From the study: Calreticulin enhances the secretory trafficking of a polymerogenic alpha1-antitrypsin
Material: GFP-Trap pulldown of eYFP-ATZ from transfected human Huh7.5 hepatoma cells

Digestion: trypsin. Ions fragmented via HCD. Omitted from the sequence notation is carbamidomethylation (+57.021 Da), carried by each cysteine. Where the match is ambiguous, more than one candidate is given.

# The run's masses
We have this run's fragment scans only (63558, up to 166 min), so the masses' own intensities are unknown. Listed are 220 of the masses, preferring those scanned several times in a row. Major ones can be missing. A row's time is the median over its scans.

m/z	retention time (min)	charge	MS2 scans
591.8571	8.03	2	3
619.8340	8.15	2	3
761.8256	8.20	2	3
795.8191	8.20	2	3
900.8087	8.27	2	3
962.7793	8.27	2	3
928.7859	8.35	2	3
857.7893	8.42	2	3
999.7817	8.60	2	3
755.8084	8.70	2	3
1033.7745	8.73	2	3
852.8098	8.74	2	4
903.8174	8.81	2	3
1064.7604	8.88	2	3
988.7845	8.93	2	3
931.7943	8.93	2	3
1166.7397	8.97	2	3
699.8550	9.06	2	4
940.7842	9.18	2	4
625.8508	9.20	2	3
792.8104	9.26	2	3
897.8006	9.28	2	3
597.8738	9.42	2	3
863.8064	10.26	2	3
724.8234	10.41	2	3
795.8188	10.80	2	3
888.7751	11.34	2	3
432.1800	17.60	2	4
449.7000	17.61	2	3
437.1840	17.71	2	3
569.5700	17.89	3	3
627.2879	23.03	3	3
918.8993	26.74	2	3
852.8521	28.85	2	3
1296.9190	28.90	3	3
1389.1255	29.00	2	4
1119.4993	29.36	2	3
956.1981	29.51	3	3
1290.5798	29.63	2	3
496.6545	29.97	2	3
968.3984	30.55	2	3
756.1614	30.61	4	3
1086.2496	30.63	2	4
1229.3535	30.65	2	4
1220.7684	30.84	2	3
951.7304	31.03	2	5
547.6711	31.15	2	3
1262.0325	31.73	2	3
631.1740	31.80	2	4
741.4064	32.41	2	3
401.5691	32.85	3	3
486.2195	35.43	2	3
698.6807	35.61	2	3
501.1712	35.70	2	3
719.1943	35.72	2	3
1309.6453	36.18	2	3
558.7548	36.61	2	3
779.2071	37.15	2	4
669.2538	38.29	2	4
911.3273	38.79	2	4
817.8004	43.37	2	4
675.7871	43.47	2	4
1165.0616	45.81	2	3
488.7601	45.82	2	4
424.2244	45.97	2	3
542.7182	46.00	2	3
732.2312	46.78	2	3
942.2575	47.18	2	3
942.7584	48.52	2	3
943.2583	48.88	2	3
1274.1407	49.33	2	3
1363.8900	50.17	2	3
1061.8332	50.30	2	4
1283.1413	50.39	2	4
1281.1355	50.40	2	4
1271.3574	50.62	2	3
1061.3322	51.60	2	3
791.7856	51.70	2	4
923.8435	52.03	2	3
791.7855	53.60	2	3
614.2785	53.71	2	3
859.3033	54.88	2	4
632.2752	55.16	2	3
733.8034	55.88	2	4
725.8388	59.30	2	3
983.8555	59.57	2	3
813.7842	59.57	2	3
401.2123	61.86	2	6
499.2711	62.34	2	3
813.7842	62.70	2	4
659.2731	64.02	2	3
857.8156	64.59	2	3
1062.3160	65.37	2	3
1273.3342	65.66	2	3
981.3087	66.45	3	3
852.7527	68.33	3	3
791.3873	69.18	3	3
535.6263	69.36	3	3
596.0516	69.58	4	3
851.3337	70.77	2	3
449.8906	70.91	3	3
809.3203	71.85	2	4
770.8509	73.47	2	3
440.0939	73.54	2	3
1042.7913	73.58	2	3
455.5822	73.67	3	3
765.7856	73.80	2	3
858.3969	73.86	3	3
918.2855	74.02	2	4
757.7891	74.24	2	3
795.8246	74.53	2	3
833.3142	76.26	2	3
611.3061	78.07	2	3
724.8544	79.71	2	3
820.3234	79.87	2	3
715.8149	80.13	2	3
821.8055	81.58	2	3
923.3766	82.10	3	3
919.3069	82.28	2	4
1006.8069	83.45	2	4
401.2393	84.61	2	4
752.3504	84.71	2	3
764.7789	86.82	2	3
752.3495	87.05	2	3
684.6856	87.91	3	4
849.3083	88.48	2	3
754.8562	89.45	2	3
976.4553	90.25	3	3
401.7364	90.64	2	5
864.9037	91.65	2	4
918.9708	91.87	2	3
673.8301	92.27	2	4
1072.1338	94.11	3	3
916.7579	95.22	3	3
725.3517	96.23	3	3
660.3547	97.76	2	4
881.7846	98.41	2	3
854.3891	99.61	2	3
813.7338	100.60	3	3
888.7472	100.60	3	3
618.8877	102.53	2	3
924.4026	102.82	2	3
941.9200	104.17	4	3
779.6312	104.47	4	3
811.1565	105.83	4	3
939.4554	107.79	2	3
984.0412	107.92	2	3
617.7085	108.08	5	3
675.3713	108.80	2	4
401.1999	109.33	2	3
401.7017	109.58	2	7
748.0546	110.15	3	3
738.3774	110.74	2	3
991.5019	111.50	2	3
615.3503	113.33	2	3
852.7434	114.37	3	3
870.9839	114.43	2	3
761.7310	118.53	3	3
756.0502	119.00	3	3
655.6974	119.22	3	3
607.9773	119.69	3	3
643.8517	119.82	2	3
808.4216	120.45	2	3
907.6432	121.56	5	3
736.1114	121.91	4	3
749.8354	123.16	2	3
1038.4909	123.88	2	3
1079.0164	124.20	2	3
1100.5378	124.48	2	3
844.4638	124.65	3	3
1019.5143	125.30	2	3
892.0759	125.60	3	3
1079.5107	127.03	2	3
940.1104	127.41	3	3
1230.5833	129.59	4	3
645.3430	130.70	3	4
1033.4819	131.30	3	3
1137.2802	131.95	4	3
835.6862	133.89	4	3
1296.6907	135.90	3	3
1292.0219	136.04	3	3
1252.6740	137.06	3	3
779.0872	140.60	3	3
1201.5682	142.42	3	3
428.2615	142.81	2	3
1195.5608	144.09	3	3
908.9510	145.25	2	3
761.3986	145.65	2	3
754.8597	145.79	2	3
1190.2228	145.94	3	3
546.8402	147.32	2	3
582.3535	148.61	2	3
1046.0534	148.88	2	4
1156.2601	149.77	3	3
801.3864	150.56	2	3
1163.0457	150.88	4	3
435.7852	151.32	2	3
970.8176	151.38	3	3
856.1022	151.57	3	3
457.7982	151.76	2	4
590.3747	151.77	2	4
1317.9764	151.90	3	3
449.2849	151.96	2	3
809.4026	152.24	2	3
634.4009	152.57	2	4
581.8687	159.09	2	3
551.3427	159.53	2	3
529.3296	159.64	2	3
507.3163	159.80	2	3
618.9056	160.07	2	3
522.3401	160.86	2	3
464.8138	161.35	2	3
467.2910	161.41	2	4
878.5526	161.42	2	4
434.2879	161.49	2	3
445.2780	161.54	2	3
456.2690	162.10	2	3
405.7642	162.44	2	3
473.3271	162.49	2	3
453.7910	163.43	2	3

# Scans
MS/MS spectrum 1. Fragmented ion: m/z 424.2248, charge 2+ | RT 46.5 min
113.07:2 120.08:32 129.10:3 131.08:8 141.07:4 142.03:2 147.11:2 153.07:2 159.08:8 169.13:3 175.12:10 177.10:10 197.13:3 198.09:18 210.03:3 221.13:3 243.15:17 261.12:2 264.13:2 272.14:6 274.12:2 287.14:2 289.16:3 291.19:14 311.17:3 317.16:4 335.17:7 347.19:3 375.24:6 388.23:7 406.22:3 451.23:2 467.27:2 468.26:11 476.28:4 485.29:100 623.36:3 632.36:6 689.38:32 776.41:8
Assigned peaks: y1 at 147.11; y3 at 347.19; y5 at 689.38; y6 at 776.41; b2 at 159.08; y1-H2O at 129.10; y4-H2O at 485.29; y4-H2O++ at 243.15; b2-H2O at 141.07; a2 at 131.08; a3 at 317.16; int(SW) at 274.12
Rank 1: ASWRAEK
Match confidence: medium, 80%
Other contenders: anything else, very low, 20%
Source protein: Eukaryotic translation initiation factor 3 subunit A (EIF3A, Q14152), if the peptide is right

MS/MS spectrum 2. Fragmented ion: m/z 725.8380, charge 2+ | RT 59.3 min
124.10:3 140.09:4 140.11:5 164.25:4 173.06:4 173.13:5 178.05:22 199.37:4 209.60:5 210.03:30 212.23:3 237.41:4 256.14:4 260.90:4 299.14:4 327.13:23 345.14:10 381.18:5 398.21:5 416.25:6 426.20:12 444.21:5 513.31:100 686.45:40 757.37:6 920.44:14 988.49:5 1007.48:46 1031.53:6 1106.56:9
Assigned peaks: y4 at 416.25; y5 at 513.31; y7 at 757.37; y8 at 920.44; y9 at 1007.48; y10 at 1106.56; b2 at 173.06; b4 at 345.14; b5 at 444.21; b4-H2O at 327.13; b5-H2O at 426.20
Rank 1: GDATVSYEDPPTAK
Match confidence: high, 99%
Other contenders: none found
Source protein: RNA-binding protein EWS (EWSR1, Q01844)

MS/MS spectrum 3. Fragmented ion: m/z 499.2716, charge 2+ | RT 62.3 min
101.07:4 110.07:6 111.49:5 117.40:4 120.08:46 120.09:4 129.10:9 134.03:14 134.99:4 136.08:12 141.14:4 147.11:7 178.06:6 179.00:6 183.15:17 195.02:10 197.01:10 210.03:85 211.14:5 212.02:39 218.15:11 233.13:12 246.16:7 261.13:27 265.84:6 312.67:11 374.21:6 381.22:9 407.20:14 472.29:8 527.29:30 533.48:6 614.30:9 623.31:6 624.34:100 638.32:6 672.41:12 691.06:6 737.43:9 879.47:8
Assigned peaks: y1 at 147.11; y2 at 218.15; y5 at 527.29; y6 at 624.34; y6++ at 312.67; y7 at 737.43; b2 at 261.13; b3 at 374.21; y1-H2O at 129.10; a2 at 233.13; int(PPPD) at 407.20; immonium Y at 136.08
Rank 1: YPIPPPDAK
Match confidence: high, 98%
Other contenders: none found
Source protein: Dual specificity mitogen-activated protein kinase kinase 2 (MAP2K2, P36507) (or a close relative)

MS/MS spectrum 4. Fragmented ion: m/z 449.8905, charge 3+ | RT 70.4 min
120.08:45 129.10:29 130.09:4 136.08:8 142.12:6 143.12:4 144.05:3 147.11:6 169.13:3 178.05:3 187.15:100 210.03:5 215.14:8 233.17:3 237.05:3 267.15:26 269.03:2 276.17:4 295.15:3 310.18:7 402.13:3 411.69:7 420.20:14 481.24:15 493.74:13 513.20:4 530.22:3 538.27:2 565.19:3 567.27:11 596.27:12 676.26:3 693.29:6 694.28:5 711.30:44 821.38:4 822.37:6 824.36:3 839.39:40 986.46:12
Assigned peaks: y1 at 147.11; y2 at 310.18; y4 at 481.24; y5 at 596.27; y6 at 711.30; y7 at 839.39; y7++ at 420.20; y8 at 986.46; y8++ at 493.74; y9++ at 567.27; b2 at 215.14; y1-H2O at 129.10; y1-NH3 at 130.09; y6-H2O at 693.29; y6-NH3 at 694.28; y7-H2O at 821.38; y7-NH3 at 822.37; y7-NH3++ at 411.69; a2 at 187.15; int(FF-CO) at 267.15; int(FK) at 276.17; int(FF) at 295.15; int(DDGN) at 402.13; int(FFKD) at 538.27; immonium F at 120.08; immonium Y at 136.08
Rank 1: TIFFKDDGNYK
Match confidence: high, 99%
Other contenders: none found
Source protein: Green fluorescent protein (GFP, P42212, Aequorea victoria)

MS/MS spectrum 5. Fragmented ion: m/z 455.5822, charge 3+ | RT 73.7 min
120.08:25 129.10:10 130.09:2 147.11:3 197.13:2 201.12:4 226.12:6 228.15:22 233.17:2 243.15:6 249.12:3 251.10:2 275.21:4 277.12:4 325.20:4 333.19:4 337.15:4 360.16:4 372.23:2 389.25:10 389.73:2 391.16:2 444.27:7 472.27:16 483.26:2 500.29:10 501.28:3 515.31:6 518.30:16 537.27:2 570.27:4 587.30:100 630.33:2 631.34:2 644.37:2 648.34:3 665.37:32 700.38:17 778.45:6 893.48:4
Assigned peaks: y1 at 147.11; y2 at 275.21; y3 at 389.25; y4 at 518.30; y5 at 665.37; y5++ at 333.19; y6 at 778.45; y6++ at 389.73; y7 at 893.48; b2 at 228.15; b3 at 325.20; b4 at 472.27; b5 at 587.30; b6 at 700.38; y1-H2O at 129.10; y1-NH3 at 130.09; y3-NH3 at 372.23; y4-H2O at 500.29; y5-NH3 at 648.34; b5-NH3 at 570.27; a4 at 444.27; int(NK) at 243.15; int(FE-CO) at 249.12; int(FE) at 277.12; int(PFD) at 360.16; int(FEN) at 391.16; immonium F at 120.08
Rank 1: RAPFDLFENKK
Match confidence: high, 99%
Other contenders: none found
Source protein: Heat shock protein HSP 90-beta (HSP90AB1, P08238) (or a close relative)

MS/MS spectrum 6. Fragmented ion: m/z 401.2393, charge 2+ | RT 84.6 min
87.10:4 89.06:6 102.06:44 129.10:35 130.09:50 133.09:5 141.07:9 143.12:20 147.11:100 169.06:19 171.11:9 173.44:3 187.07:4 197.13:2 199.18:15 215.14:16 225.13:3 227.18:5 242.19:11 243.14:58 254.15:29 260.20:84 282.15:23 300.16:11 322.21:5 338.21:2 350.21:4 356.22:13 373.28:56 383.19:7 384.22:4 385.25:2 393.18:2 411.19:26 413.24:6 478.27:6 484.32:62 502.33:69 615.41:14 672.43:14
Assigned peaks: y1 at 147.11; y2 at 260.20; y3 at 373.28; y4 at 502.33; y5 at 615.41; y6 at 672.43; b2 at 187.07; b3 at 300.16; y1-H2O at 129.10; y1-NH3 at 130.09; y2-H2O at 242.19; y4-H2O at 484.32; b2-H2O at 169.06; b3-H2O at 282.15; b4-H2O at 411.19; a1 at 102.06; int(GL-CO) at 143.12; int(GL) at 171.11; int(LL-CO) at 199.18; int(LE-CO) at 215.14; int(LE-H2O) at 225.13; int(LL) at 227.18; int(LE) at 243.14; int(LEL-H2O) at 338.21; int(LEL) at 356.22; int(GLEL) at 413.24
Rank 1: EGLELLK
Match confidence: high, 98%
Other contenders: none found
Source protein: Alpha-enolase (ENO1, P06733) (or a close relative)

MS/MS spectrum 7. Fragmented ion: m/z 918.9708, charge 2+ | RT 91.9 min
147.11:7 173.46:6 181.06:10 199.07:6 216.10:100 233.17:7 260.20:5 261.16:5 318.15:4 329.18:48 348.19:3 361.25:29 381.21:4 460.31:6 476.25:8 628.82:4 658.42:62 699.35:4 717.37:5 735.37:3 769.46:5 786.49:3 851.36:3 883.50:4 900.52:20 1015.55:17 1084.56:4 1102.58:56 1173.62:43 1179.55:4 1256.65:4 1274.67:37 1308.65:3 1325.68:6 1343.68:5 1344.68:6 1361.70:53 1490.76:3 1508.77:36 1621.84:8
Assigned peaks: y1 at 147.11; y2 at 260.20; y3 at 361.25; y4 at 460.31; y6 at 658.42; y8 at 900.52; y9 at 1015.55; y10 at 1102.58; y11 at 1173.62; y12 at 1274.67; y13 at 1361.70; y14 at 1508.77; y15 at 1621.84; b2 at 216.10; b3 at 329.18; b4 at 476.25; b7 at 735.37; y7-NH3 at 769.46; y8-NH3 at 883.50; y10-H2O at 1084.56; y12-H2O at 1256.65; y13-H2O at 1343.68; y13-NH3 at 1344.68; y14-H2O at 1490.76; b2-NH3 at 199.07; b7-H2O at 717.37; int(IF-CO) at 233.17; int(IF) at 261.16; int(IFS) at 348.19
Rank 1: SQIFSTASDNQPTVTIK
Match confidence: high, 99%
Other contenders: none found
Source protein: Endoplasmic reticulum chaperone BiP (HSPA5, P11021)

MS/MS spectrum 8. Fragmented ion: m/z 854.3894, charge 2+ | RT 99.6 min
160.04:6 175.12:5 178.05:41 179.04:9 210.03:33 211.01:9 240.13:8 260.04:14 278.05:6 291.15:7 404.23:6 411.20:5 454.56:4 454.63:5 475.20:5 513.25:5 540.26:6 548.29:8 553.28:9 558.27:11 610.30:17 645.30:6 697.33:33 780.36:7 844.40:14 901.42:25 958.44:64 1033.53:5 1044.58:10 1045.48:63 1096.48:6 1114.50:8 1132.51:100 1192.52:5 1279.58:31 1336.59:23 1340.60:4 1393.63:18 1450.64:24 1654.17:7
Assigned peaks: y1 at 175.12; y5 at 553.28; y6 at 610.30; y7 at 697.33; y8 at 844.40; y9 at 901.42; y10 at 958.44; y11 at 1045.48; y12 at 1132.51; y13 at 1279.58; y14 at 1336.59; y15 at 1393.63; y16 at 1450.64; y12-H2O at 1114.50; b3-H2O at 240.13; b6-H2O at 411.20; b7-H2O at 558.27; b8-H2O at 645.30
Rank 1: GSLGGGFSSGGFSGGSFSR
Match confidence: high, 99%
Other contenders: none found
Source protein: Keratin, type I cytoskeletal 10 (KRT10, P13645) (or a close relative), a common contaminant

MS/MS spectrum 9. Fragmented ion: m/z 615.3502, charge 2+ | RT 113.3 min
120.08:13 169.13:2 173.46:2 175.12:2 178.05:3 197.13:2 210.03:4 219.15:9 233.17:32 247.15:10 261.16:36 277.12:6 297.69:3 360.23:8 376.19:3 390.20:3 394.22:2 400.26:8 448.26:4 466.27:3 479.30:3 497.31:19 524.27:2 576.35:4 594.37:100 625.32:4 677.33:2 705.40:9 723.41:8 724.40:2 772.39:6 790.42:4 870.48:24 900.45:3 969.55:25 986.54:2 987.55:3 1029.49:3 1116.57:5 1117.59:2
Assigned peaks: y4 at 400.26; y5 at 497.31; y6 at 594.37; y6++ at 297.69; y7 at 723.41; y8 at 870.48; y9 at 969.55; b2 at 261.16; b3 at 360.23; y7-H2O at 705.40; a2 at 233.17; int(FV-CO) at 219.15; int(FV) at 247.15; int(FE) at 277.12; int(VFE) at 376.19; int(FVF) at 394.22; int(PPPGV) at 448.26; immonium F at 120.08
Rank 1: IFVFEPPPGVK
Match confidence: high, 99%
Other contenders: none found
Source protein: Cytoplasmic dynein 1 heavy chain 1 (DYNC1H1, Q14204)

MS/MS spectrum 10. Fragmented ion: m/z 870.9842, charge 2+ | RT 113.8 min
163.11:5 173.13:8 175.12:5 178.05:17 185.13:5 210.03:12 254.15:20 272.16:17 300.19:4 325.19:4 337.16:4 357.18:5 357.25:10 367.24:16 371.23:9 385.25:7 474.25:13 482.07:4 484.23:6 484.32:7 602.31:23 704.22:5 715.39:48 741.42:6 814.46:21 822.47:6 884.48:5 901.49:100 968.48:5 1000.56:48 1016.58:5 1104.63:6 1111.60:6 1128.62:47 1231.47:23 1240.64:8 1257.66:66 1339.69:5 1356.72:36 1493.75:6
Assigned peaks: y1 at 175.12; y4 at 474.25; y5 at 602.31; y6 at 715.39; y7 at 814.46; y8 at 901.49; y9 at 1000.56; y10 at 1128.62; y11 at 1257.66; y12 at 1356.72; b2 at 185.13; b3 at 272.16; b4 at 385.25; b5 at 484.32; b7 at 741.42; y8-NH3 at 884.48; y10-NH3 at 1111.60; y11-NH3 at 1240.64; y12-NH3 at 1339.69; b3-H2O at 254.15; b4-H2O at 367.24; b8-H2O at 822.47; a4 at 357.25; int(SIV) at 300.19; int(VEQ) at 357.18; int(ASIV) at 371.23
Rank 1: LASIVEQVSVLQNQGR
Match confidence: high, 99%
Other contenders: none found
Source protein: Delta-1-pyrroline-5-carboxylate synthase (ALDH18A1, P54886)

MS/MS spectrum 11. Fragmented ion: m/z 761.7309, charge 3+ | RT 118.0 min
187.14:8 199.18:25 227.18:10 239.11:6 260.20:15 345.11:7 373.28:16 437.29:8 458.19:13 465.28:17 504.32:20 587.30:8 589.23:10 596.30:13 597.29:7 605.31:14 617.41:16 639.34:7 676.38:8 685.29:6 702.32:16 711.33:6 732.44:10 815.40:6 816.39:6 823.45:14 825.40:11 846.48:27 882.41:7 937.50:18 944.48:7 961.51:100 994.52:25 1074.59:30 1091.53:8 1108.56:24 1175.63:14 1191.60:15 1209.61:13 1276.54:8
Assigned peaks: y2 at 260.20; y3 at 373.28; y3++ at 187.14; y4 at 504.32; y5 at 617.41; y6 at 732.44; y7 at 846.48; y8 at 961.51; y9 at 1074.59; b2 at 227.18; b4 at 465.28; b6 at 676.38; b7 at 823.45; b8 at 937.50; b9 at 994.52; b10 at 1108.56; b11 at 1209.61; b11++ at 605.31; y8-NH3 at 944.48; b10-NH3 at 1091.53; b11-H2O at 1191.60; b11-H2O++ at 596.30; a2 at 199.18; a4 at 437.29; int(TH) at 239.11; int(DND) at 345.11; int(LDND) at 458.19
Rank 1: IITHPNFNGNTLDNDIMLIK
Match confidence: high, 99%
Other contenders: none found
Source protein: Trypsin (P00761, Sus scrofa), a common contaminant

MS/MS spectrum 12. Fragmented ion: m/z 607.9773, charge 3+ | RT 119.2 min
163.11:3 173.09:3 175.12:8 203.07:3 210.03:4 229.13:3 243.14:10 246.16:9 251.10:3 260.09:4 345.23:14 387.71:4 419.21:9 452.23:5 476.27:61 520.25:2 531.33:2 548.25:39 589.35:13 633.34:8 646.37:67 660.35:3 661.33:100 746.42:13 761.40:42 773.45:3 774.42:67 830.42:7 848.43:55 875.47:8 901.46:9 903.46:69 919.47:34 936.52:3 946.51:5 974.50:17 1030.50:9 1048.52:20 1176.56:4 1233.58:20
Assigned peaks: y1 at 175.12; y2 at 246.16; y3 at 345.23; y4 at 476.27; y5 at 589.35; y6 at 646.37; y7 at 761.40; y8 at 848.43; y9 at 919.47; y10 at 1048.52; b3 at 419.21; b4 at 548.25; b5 at 661.33; b6 at 774.42; b6++ at 387.71; b7 at 903.46; b7++ at 452.23; b8 at 974.50; b10 at 1176.56; b11 at 1233.58; y2-NH3 at 229.13; y8-H2O at 830.42; y9-H2O at 901.46; y10-H2O at 1030.50; a4 at 520.25; a5 at 633.34; a6 at 746.42; a7 at 875.47; a8 at 946.51; int(SD) at 203.07; int(EI) at 243.14; int(SDG) at 260.09
Rank 1: RFDEILEASDGIMVAR
Match confidence: high, 99%
Other contenders: none found
Source protein: Pyruvate kinase PKM (PKM, P14618)

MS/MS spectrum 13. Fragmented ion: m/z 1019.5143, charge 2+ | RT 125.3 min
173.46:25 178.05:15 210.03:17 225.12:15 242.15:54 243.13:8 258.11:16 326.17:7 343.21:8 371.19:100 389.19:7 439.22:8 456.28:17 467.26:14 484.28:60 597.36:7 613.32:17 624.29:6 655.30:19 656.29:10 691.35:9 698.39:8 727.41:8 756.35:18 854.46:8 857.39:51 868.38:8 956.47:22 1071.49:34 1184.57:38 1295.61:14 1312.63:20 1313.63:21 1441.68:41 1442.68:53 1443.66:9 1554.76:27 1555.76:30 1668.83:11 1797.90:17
Assigned peaks: y3 at 439.22; y5 at 655.30; y6 at 756.35; y7 at 857.39; y8 at 956.47; y9 at 1071.49; y10 at 1184.57; y11 at 1312.63; y12 at 1441.68; y13 at 1554.76; b2 at 242.15; b3 at 371.19; b4 at 484.28; b5 at 597.36; b7 at 854.46; y11-NH3 at 1295.61; b2-NH3 at 225.12; b4-NH3 at 467.26; a4 at 456.28; int(QE) at 258.11; y11 13C at 1313.63; y12 13C at 1442.68; y13 13C at 1555.76
Rank 1: IQEIIEQLDVTTSEYEK
Match confidence: high, 99%
Other contenders: none found
Source protein: 60 kDa heat shock protein, mitochondrial (HSPD1, P10809)

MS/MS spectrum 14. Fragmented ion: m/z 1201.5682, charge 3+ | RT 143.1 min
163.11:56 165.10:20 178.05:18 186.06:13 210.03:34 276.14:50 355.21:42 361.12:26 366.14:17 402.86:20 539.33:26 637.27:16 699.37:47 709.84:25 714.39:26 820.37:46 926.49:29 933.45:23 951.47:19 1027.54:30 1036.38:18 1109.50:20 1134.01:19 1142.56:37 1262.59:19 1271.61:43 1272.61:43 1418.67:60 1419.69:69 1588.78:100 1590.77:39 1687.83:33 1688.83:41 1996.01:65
Assigned peaks: y3 at 355.21; y5 at 539.33; y6 at 699.37; y8 at 926.49; y9 at 1027.54; y10 at 1142.56; y11 at 1271.61; y12 at 1418.67; y12++ at 709.84; y14 at 1588.78; y15 at 1687.83; y22++ at 1262.59; b2 at 276.14; b9 at 951.47; b8-H2O at 820.37; b9-H2O at 933.45; int(EAC) at 361.12; y11 13C at 1272.61; y15 13C at 1688.83
Rank 1: FQSSAVM(+15.99)ALQEACEAYLVGLFEDTNLCAIHAK
Match confidence: fairly high, 90%
Other contenders: none found
Source protein: Histone H3.1 (H3C1, P68431)

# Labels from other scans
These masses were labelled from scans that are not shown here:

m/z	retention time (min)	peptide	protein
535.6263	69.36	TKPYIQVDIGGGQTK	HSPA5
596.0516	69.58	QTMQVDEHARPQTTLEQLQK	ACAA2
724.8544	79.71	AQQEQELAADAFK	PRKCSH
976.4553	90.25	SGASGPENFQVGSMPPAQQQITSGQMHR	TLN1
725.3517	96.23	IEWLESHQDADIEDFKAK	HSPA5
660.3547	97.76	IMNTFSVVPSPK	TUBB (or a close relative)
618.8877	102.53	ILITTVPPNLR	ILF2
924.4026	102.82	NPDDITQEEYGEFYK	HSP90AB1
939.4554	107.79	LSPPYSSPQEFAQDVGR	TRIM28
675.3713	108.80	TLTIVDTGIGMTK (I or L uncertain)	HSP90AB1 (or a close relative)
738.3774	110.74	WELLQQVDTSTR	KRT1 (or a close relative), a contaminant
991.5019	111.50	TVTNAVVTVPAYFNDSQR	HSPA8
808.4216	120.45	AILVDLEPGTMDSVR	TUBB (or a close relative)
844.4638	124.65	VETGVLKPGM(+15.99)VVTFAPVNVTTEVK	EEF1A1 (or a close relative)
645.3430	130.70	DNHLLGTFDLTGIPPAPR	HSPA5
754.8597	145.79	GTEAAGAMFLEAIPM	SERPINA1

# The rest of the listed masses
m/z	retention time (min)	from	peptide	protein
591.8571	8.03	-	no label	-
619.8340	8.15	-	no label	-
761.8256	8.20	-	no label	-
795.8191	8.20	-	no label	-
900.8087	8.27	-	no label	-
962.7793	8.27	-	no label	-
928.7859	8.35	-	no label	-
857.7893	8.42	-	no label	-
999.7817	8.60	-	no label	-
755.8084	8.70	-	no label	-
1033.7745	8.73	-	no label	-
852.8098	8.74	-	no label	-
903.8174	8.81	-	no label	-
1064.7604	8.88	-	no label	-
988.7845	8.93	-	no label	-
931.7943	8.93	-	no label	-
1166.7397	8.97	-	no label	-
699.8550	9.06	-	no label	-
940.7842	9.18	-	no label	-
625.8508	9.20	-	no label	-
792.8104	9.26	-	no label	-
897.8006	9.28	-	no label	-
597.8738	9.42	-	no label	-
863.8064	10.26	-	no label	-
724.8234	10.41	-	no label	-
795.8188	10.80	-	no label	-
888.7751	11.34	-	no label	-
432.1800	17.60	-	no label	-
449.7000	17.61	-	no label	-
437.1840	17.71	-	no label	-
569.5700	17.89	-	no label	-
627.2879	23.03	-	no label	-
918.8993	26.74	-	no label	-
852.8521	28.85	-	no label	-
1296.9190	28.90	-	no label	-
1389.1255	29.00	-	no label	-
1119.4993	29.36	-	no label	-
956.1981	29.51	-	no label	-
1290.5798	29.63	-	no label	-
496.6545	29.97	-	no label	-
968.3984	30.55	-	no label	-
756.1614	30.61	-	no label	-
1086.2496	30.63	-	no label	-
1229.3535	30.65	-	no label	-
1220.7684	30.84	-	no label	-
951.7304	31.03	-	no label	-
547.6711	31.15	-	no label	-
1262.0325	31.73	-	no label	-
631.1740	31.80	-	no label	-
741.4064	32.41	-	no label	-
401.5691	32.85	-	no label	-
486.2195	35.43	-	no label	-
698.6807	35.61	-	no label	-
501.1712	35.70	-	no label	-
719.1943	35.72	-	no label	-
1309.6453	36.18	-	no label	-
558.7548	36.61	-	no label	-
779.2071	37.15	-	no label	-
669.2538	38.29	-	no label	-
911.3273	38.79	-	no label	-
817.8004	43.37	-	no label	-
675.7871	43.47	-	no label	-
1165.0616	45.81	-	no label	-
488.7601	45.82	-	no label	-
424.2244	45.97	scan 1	ASWRAEK (uncertain)	EIF3A, if the peptide is right
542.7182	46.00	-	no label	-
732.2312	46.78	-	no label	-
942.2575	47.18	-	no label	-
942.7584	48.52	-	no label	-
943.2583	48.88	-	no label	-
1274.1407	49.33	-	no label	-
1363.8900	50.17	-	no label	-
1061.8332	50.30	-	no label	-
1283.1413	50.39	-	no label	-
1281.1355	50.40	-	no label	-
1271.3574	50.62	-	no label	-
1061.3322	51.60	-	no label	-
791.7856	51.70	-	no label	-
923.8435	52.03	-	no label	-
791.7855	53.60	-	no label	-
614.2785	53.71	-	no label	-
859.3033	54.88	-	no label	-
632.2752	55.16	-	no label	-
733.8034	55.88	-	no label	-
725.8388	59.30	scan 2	GDATVSYEDPPTAK	EWSR1
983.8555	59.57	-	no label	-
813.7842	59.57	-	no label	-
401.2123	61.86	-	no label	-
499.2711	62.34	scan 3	YPIPPPDAK	MAP2K2 (or a close relative)
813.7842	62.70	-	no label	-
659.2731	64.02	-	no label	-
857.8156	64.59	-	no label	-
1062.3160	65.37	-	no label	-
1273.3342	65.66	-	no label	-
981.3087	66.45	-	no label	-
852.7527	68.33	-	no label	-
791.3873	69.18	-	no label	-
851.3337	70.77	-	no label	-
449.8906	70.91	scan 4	TIFFKDDGNYK	GFP
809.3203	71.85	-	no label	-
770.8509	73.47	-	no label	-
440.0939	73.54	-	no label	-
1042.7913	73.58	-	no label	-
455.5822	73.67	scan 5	RAPFDLFENKK	HSP90AB1 (or a close relative)
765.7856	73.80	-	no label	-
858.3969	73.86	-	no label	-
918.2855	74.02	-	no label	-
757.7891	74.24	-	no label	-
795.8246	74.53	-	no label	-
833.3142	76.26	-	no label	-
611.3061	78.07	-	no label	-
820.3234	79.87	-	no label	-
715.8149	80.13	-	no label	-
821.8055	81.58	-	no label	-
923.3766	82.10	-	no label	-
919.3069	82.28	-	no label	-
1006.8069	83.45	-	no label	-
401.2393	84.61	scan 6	EGLELLK	ENO1 (or a close relative)
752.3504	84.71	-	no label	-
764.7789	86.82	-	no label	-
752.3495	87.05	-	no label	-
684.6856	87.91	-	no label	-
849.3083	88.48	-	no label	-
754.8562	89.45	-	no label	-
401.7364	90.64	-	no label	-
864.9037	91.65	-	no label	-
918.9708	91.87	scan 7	SQIFSTASDNQPTVTIK	HSPA5
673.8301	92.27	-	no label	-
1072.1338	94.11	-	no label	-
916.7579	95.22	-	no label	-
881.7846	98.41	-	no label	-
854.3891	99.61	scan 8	GSLGGGFSSGGFSGGSFSR	KRT10 (or a close relative), a contaminant
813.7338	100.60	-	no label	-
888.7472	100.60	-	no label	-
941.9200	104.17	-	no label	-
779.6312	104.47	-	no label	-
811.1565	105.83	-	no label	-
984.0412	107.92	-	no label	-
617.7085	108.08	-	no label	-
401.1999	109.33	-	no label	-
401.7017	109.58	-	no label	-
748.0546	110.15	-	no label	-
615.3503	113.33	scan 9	IFVFEPPPGVK	DYNC1H1
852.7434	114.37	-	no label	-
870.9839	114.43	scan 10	LASIVEQVSVLQNQGR	ALDH18A1
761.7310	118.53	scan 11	IITHPNFNGNTLDNDIMLIK	Trypsin (P00761) of Sus scrofa, a contaminant
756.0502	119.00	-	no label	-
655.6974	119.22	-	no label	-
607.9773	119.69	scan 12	RFDEILEASDGIMVAR	PKM
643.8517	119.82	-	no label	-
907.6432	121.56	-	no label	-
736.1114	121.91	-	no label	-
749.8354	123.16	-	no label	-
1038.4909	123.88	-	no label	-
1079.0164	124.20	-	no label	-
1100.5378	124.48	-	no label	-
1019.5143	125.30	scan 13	IQEIIEQLDVTTSEYEK	HSPD1
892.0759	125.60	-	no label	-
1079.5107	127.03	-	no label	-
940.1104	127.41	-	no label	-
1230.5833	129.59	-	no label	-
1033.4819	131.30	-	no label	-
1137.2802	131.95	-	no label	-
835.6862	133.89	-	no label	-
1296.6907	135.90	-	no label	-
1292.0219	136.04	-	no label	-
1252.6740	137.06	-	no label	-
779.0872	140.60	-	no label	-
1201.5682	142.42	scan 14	FQSSAVM(+15.99)ALQEACEAYLVGLFEDTNLCAIHAK	H3C1
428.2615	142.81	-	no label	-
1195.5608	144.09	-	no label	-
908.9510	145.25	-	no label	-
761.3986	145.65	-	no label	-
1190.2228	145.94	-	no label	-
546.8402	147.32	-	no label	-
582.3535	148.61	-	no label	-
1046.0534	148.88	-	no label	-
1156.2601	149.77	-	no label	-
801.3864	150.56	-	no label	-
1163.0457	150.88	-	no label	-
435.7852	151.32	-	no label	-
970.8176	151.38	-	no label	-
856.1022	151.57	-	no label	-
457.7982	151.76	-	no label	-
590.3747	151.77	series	likely an ethoxylated polymer, in a series with steps of C2H4O	-
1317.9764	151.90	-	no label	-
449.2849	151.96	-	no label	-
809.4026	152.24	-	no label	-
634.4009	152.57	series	likely an ethoxylated polymer, in a series with steps of C2H4O	-
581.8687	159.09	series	likely an ethoxylated polymer, in a series with steps of C2H4O	-
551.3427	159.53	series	likely an ethoxylated polymer, in a series with steps of C2H4O	-
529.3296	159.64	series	likely an ethoxylated polymer, in a series with steps of C2H4O	-
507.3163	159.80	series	likely an ethoxylated polymer, in a series with steps of C2H4O	-
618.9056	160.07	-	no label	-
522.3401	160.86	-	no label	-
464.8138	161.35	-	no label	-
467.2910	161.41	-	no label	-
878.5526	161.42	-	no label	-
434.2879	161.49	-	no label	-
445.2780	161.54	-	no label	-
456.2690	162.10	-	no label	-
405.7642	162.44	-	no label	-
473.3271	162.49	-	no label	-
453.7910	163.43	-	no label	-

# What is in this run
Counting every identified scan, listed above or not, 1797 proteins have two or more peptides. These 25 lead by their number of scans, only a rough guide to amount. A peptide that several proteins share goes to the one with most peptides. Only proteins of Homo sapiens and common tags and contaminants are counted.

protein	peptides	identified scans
Alpha-1-antitrypsin (SERPINA1, P01009)	82	421
Elongation factor 1-alpha 1 (EEF1A1, P68104) (or a close relative)	31	174
Cytoplasmic dynein 1 heavy chain 1 (DYNC1H1, Q14204)	135	145
Endoplasmic reticulum chaperone BiP (HSPA5, P11021)	58	143
Fatty acid synthase (FASN, P49327)	106	138
Green fluorescent protein (GFP, P42212, Aequorea victoria)	21	135
Trypsin (P00761, Sus scrofa), a common contaminant	34	116
Heat shock protein HSP 90-beta (HSP90AB1, P08238)	51	107
Keratin, type II cytoskeletal 1 (KRT1, P04264), a common contaminant	45	106
Tubulin beta chain (TUBB, P07437)	35	102
DNA-dependent protein kinase catalytic subunit (PRKDC, P78527)	83	87
Elongation factor 2 (EEF2, P13639)	53	78
Pyruvate kinase PKM (PKM, P14618)	45	77
60 kDa heat shock protein, mitochondrial (HSPD1, P10809)	41	74
Keratin, type I cytoskeletal 10 (KRT10, P13645), a common contaminant	41	74
Heat shock cognate 71 kDa protein (HSPA8, P11142)	42	69
Talin-1 (TLN1, Q9Y490)	64	68
Tubulin alpha-1B chain (TUBA1B, P68363) (or a close relative)	25	63
Bifunctional glutamate/proline--tRNA ligase (EPRS1, P07814)	55	61
Transitional endoplasmic reticulum ATPase (VCP, P55072)	51	60
Leucine-rich PPR motif-containing protein, mitochondrial (LRPPRC, P42704)	53	58
Keratin, type I cytoskeletal 9 (KRT9, P35527), a common contaminant	32	58
Clathrin heavy chain 1 (CLTC, Q00610)	52	56
ATP-citrate synthase (ACLY, P53396)	44	55
Glyceraldehyde-3-phosphate dehydrogenase (GAPDH, P04406)	27	53